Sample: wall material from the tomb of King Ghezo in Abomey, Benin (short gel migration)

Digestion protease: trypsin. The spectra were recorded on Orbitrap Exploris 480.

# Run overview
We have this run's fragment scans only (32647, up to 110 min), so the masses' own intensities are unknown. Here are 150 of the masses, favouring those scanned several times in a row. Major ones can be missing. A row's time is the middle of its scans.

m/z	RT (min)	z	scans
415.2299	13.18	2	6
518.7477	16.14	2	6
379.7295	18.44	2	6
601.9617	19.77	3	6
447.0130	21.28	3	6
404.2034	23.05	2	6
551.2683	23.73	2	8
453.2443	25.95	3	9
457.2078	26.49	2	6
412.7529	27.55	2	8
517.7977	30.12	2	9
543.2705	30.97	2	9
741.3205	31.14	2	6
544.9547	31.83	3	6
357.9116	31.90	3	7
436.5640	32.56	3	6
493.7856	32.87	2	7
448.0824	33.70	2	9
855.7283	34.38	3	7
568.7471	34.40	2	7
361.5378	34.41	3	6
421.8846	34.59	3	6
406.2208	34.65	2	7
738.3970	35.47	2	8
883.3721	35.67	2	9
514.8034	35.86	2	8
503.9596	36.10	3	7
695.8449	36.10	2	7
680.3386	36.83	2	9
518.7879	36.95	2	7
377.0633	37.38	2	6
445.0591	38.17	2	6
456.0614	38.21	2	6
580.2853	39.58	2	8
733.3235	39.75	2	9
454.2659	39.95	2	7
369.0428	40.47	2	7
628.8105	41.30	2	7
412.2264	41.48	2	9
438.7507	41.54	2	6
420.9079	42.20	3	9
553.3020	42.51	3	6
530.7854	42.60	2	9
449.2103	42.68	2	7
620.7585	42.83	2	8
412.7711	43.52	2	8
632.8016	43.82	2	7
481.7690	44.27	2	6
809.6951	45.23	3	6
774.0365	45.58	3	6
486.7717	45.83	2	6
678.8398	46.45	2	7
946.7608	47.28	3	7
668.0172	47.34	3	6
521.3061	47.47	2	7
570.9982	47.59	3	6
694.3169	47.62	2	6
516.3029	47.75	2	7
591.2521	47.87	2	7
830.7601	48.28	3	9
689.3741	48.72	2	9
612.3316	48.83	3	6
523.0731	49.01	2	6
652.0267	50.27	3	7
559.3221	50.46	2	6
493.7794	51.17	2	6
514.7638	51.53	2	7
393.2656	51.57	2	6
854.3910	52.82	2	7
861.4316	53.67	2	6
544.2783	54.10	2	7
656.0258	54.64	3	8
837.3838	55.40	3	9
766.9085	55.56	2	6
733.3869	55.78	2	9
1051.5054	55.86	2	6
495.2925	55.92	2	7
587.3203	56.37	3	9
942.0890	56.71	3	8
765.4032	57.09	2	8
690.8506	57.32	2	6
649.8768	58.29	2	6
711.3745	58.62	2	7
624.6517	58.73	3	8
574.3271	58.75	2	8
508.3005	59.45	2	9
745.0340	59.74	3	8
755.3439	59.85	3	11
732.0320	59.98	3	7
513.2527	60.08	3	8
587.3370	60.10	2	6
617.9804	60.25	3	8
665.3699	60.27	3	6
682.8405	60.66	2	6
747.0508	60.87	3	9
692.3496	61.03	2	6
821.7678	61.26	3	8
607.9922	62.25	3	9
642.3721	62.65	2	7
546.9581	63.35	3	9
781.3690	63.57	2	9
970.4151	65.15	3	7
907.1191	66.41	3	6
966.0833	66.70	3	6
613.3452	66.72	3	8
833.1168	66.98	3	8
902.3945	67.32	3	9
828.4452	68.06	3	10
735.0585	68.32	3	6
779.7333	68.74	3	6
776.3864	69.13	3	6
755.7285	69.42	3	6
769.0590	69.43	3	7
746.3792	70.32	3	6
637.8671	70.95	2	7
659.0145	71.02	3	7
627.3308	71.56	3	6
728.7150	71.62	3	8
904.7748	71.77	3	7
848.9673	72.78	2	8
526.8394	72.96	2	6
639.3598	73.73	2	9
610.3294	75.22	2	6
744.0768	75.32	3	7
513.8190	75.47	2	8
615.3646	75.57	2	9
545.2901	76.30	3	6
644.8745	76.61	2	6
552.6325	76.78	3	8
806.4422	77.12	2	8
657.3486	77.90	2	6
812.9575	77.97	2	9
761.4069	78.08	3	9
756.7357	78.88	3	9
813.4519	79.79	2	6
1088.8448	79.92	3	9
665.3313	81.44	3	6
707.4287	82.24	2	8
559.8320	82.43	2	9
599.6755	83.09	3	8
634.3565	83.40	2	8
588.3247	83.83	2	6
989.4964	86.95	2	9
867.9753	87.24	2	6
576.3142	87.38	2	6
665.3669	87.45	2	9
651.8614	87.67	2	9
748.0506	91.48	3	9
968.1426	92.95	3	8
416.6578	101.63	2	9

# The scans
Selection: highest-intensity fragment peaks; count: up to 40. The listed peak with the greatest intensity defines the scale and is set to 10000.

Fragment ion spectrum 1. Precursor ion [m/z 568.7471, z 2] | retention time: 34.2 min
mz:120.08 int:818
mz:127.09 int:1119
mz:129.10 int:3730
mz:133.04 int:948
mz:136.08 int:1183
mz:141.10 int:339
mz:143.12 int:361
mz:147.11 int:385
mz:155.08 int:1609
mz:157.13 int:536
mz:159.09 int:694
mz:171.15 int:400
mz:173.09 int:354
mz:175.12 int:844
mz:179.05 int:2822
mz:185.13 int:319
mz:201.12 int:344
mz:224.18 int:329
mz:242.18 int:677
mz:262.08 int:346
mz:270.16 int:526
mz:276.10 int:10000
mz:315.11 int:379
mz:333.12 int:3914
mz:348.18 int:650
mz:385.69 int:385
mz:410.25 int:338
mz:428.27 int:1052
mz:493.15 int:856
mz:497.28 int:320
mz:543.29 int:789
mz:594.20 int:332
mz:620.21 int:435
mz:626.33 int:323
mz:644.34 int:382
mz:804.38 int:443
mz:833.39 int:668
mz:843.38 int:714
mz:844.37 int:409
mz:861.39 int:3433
Peptide call: KLWDTC[Carbamidomethyl]GPC[Carbamidomethyl] (99%)
Ions assigned: 179.05 is y(1), 276.10 is y(2), 333.12 is y(3), 493.15 is y(4), 594.20 is y(5), 242.18 is b(2), 428.27 is b(3), 543.29 is b(4), 644.34 is b(5), 804.38 is b(6), 861.39 is b(7), 315.11 is y(3)-H2O, 224.18 is b(2)-H2O, 410.25 is b(3)-H2O, 626.33 is b(5)-H2O, 843.38 is b(7)-H2O, 844.37 is b(7)-NH3, 833.39 is a(7), 127.09 is int GP-CO, 155.08 is int GP, 262.08 is int TC[Carbamidomethyl], 133.04 is imm C(cam), 159.09 is imm W

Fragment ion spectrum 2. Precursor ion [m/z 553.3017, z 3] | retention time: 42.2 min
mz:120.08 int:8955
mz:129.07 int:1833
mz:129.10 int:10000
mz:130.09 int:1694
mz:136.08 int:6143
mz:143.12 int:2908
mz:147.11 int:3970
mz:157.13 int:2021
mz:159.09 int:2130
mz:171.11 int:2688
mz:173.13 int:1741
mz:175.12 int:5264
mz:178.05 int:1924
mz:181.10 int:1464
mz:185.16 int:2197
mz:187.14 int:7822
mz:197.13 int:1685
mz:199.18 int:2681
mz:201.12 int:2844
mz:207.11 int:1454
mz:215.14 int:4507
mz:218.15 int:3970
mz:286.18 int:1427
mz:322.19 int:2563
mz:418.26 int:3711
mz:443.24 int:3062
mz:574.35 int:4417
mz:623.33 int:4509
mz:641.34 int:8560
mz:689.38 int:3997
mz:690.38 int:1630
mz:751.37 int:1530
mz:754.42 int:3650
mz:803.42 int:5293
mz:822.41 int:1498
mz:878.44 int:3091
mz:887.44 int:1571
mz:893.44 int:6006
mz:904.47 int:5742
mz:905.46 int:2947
Peptide call: KWGAPTITNDGVSIAK (99%)
Ions assigned: 147.11 is y(1), 218.15 is y(2), 418.26 is y(4), 574.35 is y(6), 689.38 is y(7), 803.42 is y(8), 904.47 is y(9), 443.24 is b(4), 641.34 is b(6), 754.42 is b(7), 129.10 is y(1)-H2O, 130.09 is y(1)-NH3, 201.12 is y(2)-NH3, 887.44 is y(9)-NH3, 623.33 is b(6)-H2O, 129.07 is int GA, 187.14 is int TI-CO, 197.13 is int TI-H2O, 215.14 is int TI, 159.09 is imm W

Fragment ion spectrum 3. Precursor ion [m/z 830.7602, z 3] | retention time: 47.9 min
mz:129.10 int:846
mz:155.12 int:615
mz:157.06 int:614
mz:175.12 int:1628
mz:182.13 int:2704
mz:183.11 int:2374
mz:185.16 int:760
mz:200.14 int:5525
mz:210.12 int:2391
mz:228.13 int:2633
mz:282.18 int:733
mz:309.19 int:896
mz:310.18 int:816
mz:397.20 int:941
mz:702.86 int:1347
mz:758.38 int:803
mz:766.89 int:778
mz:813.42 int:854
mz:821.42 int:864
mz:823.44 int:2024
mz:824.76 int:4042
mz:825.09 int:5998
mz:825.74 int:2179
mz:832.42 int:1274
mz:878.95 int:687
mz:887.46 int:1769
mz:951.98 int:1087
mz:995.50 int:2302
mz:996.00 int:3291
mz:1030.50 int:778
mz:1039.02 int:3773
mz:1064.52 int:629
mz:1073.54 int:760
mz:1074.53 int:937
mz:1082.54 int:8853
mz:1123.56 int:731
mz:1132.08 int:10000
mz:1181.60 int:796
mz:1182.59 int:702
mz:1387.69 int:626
Peptide call: QVVSSSEQLQSC[Carbamidomethyl]QTEIIELRR (99%)
Ions assigned: 175.12 is y(1), 702.86 is y(11)++, 766.89 is y(12)++, 823.44 is y(13)++, 887.46 is y(14)++, 951.98 is y(15)++, 995.50 is y(16)++, 1039.02 is y(17)++, 1082.54 is y(18)++, 1132.08 is y(19)++, 1181.60 is y(20)++, 228.13 is b(2), 1387.69 is y(11)-NH3, 758.38 is y(12)-NH3++, 878.95 is y(14)-NH3++, 1030.50 is y(17)-NH3++, 1073.54 is y(18)-H2O++, 1123.56 is y(19)-NH3++, 210.12 is b(2)-H2O, 309.19 is b(3)-H2O, 310.18 is b(3)-NH3, 397.20 is b(4)-NH3, 200.14 is a(2), 824.76 is precursor-H2O+++, 825.09 is precursor-NH3+++, 996.00 is y(16)++ iso1

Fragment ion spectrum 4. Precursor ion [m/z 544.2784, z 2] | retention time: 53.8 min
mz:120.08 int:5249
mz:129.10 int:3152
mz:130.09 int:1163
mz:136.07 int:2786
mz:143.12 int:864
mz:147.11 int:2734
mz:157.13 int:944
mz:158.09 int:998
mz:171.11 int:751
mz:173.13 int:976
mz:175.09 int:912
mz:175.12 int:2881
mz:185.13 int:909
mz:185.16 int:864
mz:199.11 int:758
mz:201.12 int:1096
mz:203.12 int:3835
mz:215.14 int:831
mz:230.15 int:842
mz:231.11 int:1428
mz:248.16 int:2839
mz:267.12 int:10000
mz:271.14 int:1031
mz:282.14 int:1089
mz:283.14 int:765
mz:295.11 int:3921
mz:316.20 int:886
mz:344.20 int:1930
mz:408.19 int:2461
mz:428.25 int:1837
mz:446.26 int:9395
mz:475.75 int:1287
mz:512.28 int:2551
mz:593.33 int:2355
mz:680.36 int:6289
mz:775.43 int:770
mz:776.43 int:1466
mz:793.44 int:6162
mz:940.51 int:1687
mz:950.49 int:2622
Peptide call: M[Oxidation]FLSFPTTK (99%)
Ions assigned: 147.11 is y(1), 248.16 is y(2), 446.26 is y(4), 593.33 is y(5), 680.36 is y(6), 793.44 is y(7), 940.51 is y(8), 295.11 is b(2), 408.19 is b(3), 129.10 is y(1)-H2O, 130.09 is y(1)-NH3, 230.15 is y(2)-H2O, 428.25 is y(4)-H2O, 775.43 is y(7)-H2O, 231.11 is b(2)-CH4SO, 344.20 is b(3)-CH4SO, 267.12 is a(2), 512.28 is precursor-CH4SO++, 171.11 is int PT-CO, 173.13 is int LS-CO, 199.11 is int PT, 201.12 is int LS, 120.08 is imm F

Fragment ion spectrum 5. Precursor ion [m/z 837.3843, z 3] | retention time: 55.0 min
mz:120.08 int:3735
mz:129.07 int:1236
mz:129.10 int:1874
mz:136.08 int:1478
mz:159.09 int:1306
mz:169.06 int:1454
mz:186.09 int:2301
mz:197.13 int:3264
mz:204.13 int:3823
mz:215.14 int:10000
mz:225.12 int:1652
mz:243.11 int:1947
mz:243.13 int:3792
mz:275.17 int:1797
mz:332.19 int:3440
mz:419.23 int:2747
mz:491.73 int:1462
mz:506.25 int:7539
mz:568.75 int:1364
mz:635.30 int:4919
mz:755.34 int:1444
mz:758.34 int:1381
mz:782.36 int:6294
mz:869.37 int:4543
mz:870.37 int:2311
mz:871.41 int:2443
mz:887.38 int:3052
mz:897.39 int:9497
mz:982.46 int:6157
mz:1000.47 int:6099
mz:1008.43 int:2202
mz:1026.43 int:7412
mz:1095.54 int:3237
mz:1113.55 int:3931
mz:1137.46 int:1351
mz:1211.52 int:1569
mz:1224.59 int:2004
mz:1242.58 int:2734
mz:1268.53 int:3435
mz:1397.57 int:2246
Peptide call: EIETYHNLLEGGQEDFESSGAGK (99%)
Ions assigned: 204.13 is y(2), 275.17 is y(3), 332.19 is y(4), 419.23 is y(5), 506.25 is y(6), 635.30 is y(7), 782.36 is y(8), 897.39 is y(9), 1026.43 is y(10), 1211.52 is y(12), 1268.53 is y(13), 1397.57 is y(14), 243.13 is b(2), 887.38 is b(7), 1000.47 is b(8), 1113.55 is b(9), 1242.58 is b(10), 129.10 is y(1)-H2O, 1008.43 is y(10)-H2O, 1137.46 is y(11)-NH3, 568.75 is y(11)-H2O++, 225.12 is b(2)-H2O, 869.37 is b(7)-H2O, 870.37 is b(7)-NH3, 982.46 is b(8)-H2O, 491.73 is b(8)-H2O++, 1095.54 is b(9)-H2O, 1224.59 is b(10)-H2O, 215.14 is a(2), 129.07 is int GA, 186.09 is int GQ, 243.11 is int GGQ, 120.08 is imm F, 136.08 is imm Y

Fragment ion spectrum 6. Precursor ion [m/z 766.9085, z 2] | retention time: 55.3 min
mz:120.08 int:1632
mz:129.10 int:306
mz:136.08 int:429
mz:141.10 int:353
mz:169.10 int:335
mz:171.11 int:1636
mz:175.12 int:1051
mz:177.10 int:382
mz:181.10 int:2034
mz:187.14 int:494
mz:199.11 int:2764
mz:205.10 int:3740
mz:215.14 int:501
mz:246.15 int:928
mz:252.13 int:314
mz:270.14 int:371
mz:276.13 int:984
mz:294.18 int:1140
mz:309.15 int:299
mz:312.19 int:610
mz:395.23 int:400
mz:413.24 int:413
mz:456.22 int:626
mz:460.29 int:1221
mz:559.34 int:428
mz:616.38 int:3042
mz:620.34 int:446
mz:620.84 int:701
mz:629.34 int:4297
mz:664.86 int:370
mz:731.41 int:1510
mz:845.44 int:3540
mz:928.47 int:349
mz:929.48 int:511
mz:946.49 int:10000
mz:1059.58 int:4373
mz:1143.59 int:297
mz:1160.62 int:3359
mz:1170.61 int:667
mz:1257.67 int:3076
Peptide call: FGAPTITNDGVTIAR (99%)
Ions assigned: 175.12 is y(1), 246.15 is y(2), 460.29 is y(4), 616.38 is y(6), 731.41 is y(7), 845.44 is y(8), 946.49 is y(9), 1059.58 is y(10), 1160.62 is y(11), 1257.67 is y(12), 629.34 is y(12)++, 664.86 is y(13)++, 205.10 is b(2), 276.13 is b(3), 1143.59 is y(11)-NH3, 620.34 is y(12)-H2O++, 456.22 is b(5)-H2O, 177.10 is a(2), 141.10 is int AP-CO, 169.10 is int AP, 171.11 is int PT-CO, 181.10 is int PT-H2O, 187.14 is int TI-CO, 199.11 is int PT, 215.14 is int TI, 252.13 is int APT-H2O, 270.14 is int APT, 294.18 is int PTI-H2O, 312.19 is int PTI, 413.24 is int PTIT, 120.08 is imm F

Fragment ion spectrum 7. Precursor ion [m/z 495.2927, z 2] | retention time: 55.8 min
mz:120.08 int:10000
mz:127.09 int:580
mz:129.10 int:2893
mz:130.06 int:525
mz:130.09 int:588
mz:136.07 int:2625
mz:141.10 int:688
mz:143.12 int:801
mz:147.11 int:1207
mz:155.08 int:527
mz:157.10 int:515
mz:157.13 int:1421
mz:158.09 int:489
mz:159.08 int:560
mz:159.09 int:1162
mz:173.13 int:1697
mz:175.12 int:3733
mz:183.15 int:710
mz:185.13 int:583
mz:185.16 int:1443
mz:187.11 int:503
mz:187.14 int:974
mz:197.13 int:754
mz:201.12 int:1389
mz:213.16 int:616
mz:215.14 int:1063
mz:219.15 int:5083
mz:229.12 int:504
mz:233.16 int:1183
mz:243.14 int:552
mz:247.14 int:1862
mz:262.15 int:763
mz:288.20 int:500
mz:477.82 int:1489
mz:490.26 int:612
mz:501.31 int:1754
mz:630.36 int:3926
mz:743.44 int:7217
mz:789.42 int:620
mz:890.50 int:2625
Peptide call: VFLENVIR (99%)
Ions assigned: 175.12 is y(1), 288.20 is y(2), 501.31 is y(4), 630.36 is y(5), 743.44 is y(6), 890.50 is y(7), 247.14 is b(2), 158.09 is y(1)-NH3, 219.15 is a(2), 185.16 is int VI-CO, 213.16 is int VI, 215.14 is int LE-CO, 243.14 is int LE, 120.08 is imm F

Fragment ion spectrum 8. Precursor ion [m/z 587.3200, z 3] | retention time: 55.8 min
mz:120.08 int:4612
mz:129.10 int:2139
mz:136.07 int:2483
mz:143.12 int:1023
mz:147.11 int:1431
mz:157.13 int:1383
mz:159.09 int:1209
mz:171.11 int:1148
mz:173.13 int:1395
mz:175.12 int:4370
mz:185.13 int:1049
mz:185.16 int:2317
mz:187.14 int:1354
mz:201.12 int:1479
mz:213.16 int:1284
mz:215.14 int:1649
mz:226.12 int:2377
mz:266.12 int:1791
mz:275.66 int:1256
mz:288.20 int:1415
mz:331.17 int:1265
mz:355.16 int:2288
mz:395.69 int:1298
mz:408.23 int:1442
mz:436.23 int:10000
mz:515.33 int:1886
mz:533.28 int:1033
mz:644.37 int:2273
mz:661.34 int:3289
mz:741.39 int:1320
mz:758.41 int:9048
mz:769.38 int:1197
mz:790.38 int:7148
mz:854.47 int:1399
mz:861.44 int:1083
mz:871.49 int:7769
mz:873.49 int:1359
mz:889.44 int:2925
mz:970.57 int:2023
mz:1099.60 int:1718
Peptide call: HQGLPQEVLNENLLR (99%)
Ions assigned: 175.12 is y(1), 288.20 is y(2), 515.33 is y(4), 644.37 is y(5), 758.41 is y(6), 871.49 is y(7), 970.57 is y(8), 1099.60 is y(9), 266.12 is b(2), 436.23 is b(4), 533.28 is b(5), 661.34 is b(6), 331.17 is b(6)++, 790.38 is b(7), 395.69 is b(7)++, 889.44 is b(8), 741.39 is y(6)-NH3, 854.47 is y(7)-NH3, 408.23 is a(4), 143.12 is int GL-CO, 171.11 is int GL, 185.16 is int VL-CO, 213.16 is int VL, 226.12 is int PQ, 355.16 is int PQE

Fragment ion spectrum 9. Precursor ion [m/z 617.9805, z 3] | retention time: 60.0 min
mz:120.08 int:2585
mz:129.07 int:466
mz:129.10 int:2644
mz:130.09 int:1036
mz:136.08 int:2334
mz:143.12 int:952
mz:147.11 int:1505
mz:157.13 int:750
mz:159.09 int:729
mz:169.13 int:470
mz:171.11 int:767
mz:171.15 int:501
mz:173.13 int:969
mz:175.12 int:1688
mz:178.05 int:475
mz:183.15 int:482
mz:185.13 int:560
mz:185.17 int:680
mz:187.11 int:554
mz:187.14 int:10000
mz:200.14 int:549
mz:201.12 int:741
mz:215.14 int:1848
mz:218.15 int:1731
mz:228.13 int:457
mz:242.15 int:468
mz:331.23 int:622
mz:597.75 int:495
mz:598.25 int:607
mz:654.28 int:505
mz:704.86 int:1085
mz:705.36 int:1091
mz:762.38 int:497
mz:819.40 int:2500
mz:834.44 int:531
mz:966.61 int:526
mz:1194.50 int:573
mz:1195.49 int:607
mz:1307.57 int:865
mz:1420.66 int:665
Peptide call: TLNDMRQEYEQLIAK (90%)
Ions assigned: 147.11 is y(1), 218.15 is y(2), 331.23 is y(3), 704.86 is y(11)++, 762.38 is y(12)++, 819.40 is y(13)++, 215.14 is b(2), 129.10 is y(1)-H2O, 130.09 is y(1)-NH3, 200.14 is y(2)-H2O, 201.12 is y(2)-NH3, 187.14 is a(2), 157.13 is int IA-CO, 185.13 is int IA, 228.13 is int LN, 242.15 is int QL, 136.08 is imm Y, 705.36 is y(11)++ iso1

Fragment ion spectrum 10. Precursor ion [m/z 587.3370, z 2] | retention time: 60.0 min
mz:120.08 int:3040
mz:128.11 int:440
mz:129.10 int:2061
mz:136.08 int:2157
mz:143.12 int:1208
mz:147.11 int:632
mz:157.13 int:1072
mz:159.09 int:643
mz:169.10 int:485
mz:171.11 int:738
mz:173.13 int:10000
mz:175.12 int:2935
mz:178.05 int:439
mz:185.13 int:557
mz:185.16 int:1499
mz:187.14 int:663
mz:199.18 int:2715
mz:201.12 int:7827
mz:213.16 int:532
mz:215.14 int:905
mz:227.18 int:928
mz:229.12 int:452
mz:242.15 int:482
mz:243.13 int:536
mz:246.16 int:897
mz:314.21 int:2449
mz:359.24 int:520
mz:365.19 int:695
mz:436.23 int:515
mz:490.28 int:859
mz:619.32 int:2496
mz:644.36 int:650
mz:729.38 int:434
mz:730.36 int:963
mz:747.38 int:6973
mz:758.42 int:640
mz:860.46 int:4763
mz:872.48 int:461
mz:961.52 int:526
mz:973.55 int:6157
Peptide call: TVLIQEMIAR (99%)
Ions assigned: 175.12 is y(1), 246.16 is y(2), 359.24 is y(3), 490.28 is y(4), 619.32 is y(5), 747.38 is y(6), 860.46 is y(7), 973.55 is y(8), 201.12 is b(2), 314.21 is b(3), 730.36 is y(6)-NH3, 365.19 is y(6)-H2O++, 173.13 is a(2), 157.13 is int IA-CO, 185.13 is int IA, 185.16 is int VL-CO, 199.18 is int LI-CO, 213.16 is int VL, 227.18 is int LI, 242.15 is int IQ

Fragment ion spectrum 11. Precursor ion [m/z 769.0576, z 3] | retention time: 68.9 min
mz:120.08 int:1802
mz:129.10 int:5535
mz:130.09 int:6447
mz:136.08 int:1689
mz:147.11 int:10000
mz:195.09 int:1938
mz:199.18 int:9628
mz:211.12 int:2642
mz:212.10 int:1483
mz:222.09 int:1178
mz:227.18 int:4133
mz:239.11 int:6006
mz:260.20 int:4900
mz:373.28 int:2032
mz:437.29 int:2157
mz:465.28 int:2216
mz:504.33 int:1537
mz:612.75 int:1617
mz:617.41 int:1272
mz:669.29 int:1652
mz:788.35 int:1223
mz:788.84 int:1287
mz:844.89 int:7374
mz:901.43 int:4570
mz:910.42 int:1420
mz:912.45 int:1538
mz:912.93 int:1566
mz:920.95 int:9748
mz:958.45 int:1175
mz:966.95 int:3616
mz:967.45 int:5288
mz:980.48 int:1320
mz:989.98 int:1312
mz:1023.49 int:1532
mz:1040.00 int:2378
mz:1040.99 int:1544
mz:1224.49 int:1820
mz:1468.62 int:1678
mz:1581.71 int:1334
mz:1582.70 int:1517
Peptide call: IITHPNFNGNTLDNDIMLIK, carrying a sodium ion in place of a proton (+21.982 Da) at an undetermined site (40%)
Ions assigned: 147.11 is y(1), 260.20 is y(2), 373.28 is y(3), 504.33 is y(4), 617.41 is y(5), 920.95 is y(16)++, 1040.00 is y(18)++, 227.18 is b(2), 465.28 is b(4), 844.89 is b(15)++, 901.43 is b(16)++, 966.95 is b(17)++, 1023.49 is b(18)++, 129.10 is y(1)-H2O, 130.09 is y(1)-NH3, 980.48 is y(17)-H2O++, 199.18 is a(2), 437.29 is a(4), 211.12 is int TH-CO, 212.10 is int PN, 239.11 is int TH, 120.08 is imm F, 967.45 is b(17)++ iso1

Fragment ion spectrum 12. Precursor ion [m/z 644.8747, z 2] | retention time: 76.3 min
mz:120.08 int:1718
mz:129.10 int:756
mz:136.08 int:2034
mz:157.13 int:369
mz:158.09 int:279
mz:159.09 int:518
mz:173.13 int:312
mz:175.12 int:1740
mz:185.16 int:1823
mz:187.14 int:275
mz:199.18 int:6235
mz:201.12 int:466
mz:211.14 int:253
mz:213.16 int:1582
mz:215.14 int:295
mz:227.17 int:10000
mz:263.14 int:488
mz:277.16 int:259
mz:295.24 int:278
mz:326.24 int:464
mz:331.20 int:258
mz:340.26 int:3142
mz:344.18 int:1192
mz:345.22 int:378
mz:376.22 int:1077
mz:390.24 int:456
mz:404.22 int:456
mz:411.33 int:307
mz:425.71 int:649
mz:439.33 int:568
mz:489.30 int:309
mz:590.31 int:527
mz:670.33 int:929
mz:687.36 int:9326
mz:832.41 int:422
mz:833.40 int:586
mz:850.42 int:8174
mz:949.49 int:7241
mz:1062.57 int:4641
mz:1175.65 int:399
Peptide call: LLIVYPWTQR (99%)
Ions assigned: 175.12 is y(1), 404.22 is y(3), 590.31 is y(4), 687.36 is y(5), 344.18 is y(5)++, 850.42 is y(6), 425.71 is y(6)++, 949.49 is y(7), 1062.57 is y(8), 1175.65 is y(9), 227.17 is b(2), 340.26 is b(3), 439.33 is b(4), 158.09 is y(1)-NH3, 670.33 is y(5)-NH3, 832.41 is y(6)-H2O, 199.18 is a(2), 411.33 is a(4), 185.16 is int IV-CO, 213.16 is int IV, 263.14 is int VY, 326.24 is int LIV, 376.22 is int IVY, 489.30 is int LIVY, 136.08 is imm Y, 159.09 is imm W

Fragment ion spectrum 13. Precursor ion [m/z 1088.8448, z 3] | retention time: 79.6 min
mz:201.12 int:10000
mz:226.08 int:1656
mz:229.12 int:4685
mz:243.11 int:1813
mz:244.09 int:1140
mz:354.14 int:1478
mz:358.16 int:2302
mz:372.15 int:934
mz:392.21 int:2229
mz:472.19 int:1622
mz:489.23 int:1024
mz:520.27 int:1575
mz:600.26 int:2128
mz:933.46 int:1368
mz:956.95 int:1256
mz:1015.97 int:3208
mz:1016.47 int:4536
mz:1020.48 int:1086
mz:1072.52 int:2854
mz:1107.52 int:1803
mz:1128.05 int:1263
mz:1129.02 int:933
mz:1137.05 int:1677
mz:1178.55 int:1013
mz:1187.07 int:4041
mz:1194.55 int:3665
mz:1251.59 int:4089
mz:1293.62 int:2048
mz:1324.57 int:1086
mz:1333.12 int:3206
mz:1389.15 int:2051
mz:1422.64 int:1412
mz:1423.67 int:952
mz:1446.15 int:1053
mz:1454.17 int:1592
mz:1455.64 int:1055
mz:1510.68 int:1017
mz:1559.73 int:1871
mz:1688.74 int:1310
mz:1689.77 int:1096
Peptide call: DIENQYETQITQIEHEVSSSGQEVQSSAK (99%)
Ions assigned: 392.21 is y(4), 520.27 is y(5), 933.46 is y(9), 1020.48 is y(10), 1107.52 is y(11), 1194.55 is y(12), 1293.62 is y(13), 1422.64 is y(14), 1559.73 is y(15), 1015.97 is y(19)++, 1072.52 is y(20)++, 1187.07 is y(22)++, 1251.59 is y(23)++, 1333.12 is y(24)++, 1454.17 is y(26)++, 229.12 is b(2), 358.16 is b(3), 472.19 is b(4), 600.26 is b(5), 956.95 is y(18)-NH3++, 1128.05 is y(21)-NH3++, 1178.55 is y(22)-NH3++, 1688.74 is b(14)-NH3, 201.12 is a(2), 226.08 is int EN-H2O, 243.11 is int NQ, 244.09 is int EN, 354.14 is int ENQ-H2O, 372.15 is int ENQ, 1016.47 is y(19)++ iso1

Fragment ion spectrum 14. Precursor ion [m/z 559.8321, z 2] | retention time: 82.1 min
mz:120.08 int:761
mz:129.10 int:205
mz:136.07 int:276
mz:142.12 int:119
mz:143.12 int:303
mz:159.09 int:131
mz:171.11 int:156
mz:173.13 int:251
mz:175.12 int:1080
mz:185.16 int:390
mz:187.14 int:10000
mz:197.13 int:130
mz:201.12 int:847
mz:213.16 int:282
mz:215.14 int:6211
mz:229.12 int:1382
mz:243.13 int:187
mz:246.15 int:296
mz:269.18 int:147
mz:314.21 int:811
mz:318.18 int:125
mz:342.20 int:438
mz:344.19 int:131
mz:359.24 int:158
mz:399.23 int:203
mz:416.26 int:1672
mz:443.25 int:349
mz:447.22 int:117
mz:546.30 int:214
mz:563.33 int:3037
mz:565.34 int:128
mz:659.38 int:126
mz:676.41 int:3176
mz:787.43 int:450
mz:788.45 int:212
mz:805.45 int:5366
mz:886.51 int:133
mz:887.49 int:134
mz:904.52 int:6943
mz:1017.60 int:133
Peptide call: TLVELFGLAR (99%)
Ions assigned: 175.12 is y(1), 246.15 is y(2), 359.24 is y(3), 416.26 is y(4), 563.33 is y(5), 676.41 is y(6), 805.45 is y(7), 904.52 is y(8), 1017.60 is y(9), 215.14 is b(2), 314.21 is b(3), 443.25 is b(4), 399.23 is y(4)-NH3, 546.30 is y(5)-NH3, 659.38 is y(6)-NH3, 886.51 is y(8)-H2O, 887.49 is y(8)-NH3, 197.13 is b(2)-H2O, 187.14 is a(2), 143.12 is int GL-CO, 171.11 is int GL, 185.16 is int LV-CO, 201.12 is int VE-CO, 213.16 is int LV, 229.12 is int VE, 243.13 is int EL, 318.18 is int LFG, 342.20 is int LVE, 447.22 is int ELFG, 120.08 is imm F

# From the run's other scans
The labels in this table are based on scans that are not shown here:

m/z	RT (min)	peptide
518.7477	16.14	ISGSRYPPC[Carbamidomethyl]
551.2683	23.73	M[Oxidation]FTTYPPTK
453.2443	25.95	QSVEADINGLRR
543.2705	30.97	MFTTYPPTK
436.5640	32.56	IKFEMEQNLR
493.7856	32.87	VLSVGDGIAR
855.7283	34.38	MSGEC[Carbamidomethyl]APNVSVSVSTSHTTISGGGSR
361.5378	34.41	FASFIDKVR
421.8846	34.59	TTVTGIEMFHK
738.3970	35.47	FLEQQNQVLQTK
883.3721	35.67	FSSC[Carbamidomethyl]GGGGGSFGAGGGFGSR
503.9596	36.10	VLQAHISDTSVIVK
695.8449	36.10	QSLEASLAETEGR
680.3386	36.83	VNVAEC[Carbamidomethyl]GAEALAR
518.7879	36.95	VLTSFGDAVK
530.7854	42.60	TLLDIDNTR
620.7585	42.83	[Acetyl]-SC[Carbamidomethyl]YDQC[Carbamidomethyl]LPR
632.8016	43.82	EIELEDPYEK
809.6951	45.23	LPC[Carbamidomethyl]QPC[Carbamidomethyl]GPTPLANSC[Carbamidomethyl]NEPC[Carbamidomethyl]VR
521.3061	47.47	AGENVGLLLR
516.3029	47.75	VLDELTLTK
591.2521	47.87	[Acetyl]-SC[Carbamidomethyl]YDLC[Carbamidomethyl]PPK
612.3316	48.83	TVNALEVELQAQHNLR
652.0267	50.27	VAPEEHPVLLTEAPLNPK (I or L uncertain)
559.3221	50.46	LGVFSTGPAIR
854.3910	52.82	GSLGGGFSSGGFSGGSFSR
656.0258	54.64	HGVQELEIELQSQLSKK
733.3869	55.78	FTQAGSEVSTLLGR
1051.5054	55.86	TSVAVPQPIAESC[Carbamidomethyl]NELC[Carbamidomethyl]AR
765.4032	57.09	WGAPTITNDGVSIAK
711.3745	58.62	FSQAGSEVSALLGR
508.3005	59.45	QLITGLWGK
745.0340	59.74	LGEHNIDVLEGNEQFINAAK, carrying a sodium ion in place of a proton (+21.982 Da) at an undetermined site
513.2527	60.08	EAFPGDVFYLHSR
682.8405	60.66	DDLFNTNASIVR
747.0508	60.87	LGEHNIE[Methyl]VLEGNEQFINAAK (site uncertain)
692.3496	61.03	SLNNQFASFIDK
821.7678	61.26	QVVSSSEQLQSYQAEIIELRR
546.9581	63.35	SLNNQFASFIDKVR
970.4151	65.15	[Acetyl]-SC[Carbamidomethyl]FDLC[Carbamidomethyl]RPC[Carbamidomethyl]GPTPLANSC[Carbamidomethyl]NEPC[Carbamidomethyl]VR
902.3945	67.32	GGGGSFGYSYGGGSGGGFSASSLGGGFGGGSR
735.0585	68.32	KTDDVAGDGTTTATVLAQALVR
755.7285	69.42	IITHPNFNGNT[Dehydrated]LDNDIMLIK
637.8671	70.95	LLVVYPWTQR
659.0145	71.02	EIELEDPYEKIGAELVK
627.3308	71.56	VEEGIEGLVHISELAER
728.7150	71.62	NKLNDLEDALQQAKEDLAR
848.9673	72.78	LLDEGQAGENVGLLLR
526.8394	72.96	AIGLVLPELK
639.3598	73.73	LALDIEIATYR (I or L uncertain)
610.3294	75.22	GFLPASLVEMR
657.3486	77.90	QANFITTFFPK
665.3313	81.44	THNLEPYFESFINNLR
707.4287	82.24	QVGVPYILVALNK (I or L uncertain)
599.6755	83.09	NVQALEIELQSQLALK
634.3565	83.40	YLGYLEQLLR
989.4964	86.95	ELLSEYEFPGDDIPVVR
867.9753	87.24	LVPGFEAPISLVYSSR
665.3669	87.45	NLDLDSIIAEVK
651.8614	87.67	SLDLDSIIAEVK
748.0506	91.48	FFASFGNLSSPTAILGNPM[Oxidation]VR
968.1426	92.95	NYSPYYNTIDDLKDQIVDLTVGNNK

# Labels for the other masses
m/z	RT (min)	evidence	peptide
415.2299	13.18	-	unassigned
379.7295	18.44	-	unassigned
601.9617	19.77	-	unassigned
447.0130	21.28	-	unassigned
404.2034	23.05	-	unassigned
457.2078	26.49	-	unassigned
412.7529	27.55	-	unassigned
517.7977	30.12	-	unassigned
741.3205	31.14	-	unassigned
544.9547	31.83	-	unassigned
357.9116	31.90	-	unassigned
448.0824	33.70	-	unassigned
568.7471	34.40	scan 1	KLWDTC[Carbamidomethyl]GPC[Carbamidomethyl]
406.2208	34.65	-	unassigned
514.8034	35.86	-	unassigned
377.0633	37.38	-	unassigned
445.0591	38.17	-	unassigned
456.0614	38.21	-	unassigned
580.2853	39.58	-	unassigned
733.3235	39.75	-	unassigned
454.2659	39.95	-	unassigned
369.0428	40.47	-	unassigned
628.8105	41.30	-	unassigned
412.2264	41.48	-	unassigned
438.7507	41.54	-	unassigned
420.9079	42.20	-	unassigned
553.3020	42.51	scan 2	KWGAPTITNDGVSIAK
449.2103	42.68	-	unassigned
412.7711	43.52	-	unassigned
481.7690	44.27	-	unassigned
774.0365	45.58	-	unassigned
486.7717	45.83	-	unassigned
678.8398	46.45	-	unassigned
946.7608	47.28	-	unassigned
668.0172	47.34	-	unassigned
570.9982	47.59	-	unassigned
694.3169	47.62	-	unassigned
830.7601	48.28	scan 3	QVVSSSEQLQSC[Carbamidomethyl]QTEIIELRR
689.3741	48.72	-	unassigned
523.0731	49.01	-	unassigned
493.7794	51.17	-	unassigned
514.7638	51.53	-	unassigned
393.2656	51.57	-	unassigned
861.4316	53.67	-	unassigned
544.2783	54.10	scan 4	M[Oxidation]FLSFPTTK
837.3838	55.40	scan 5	EIETYHNLLEGGQEDFESSGAGK
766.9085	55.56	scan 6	FGAPTITNDGVTIAR
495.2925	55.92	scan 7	VFLENVIR
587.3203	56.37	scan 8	HQGLPQEVLNENLLR
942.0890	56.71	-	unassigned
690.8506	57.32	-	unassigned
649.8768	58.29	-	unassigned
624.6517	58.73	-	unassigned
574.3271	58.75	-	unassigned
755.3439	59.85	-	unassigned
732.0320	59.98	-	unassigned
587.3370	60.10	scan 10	TVLIQEMIAR
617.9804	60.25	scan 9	TLNDMRQEYEQLIAK
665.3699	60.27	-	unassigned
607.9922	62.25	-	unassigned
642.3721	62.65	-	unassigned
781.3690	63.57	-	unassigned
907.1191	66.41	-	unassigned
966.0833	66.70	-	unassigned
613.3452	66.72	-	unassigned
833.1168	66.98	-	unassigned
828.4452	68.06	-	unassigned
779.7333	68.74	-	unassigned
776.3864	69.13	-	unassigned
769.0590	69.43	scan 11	IITHPNFNGNTLDNDIMLIK, carrying a sodium ion in place of a proton (+21.982 Da) at an undetermined site (only a guess)
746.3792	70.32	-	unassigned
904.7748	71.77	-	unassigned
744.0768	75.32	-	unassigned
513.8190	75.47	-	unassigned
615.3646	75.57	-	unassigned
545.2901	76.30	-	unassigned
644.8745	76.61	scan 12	LLIVYPWTQR
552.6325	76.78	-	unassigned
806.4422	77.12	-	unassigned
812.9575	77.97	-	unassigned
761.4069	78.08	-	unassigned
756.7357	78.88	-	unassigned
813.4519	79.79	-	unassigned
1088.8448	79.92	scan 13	DIENQYETQITQIEHEVSSSGQEVQSSAK
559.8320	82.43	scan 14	TLVELFGLAR
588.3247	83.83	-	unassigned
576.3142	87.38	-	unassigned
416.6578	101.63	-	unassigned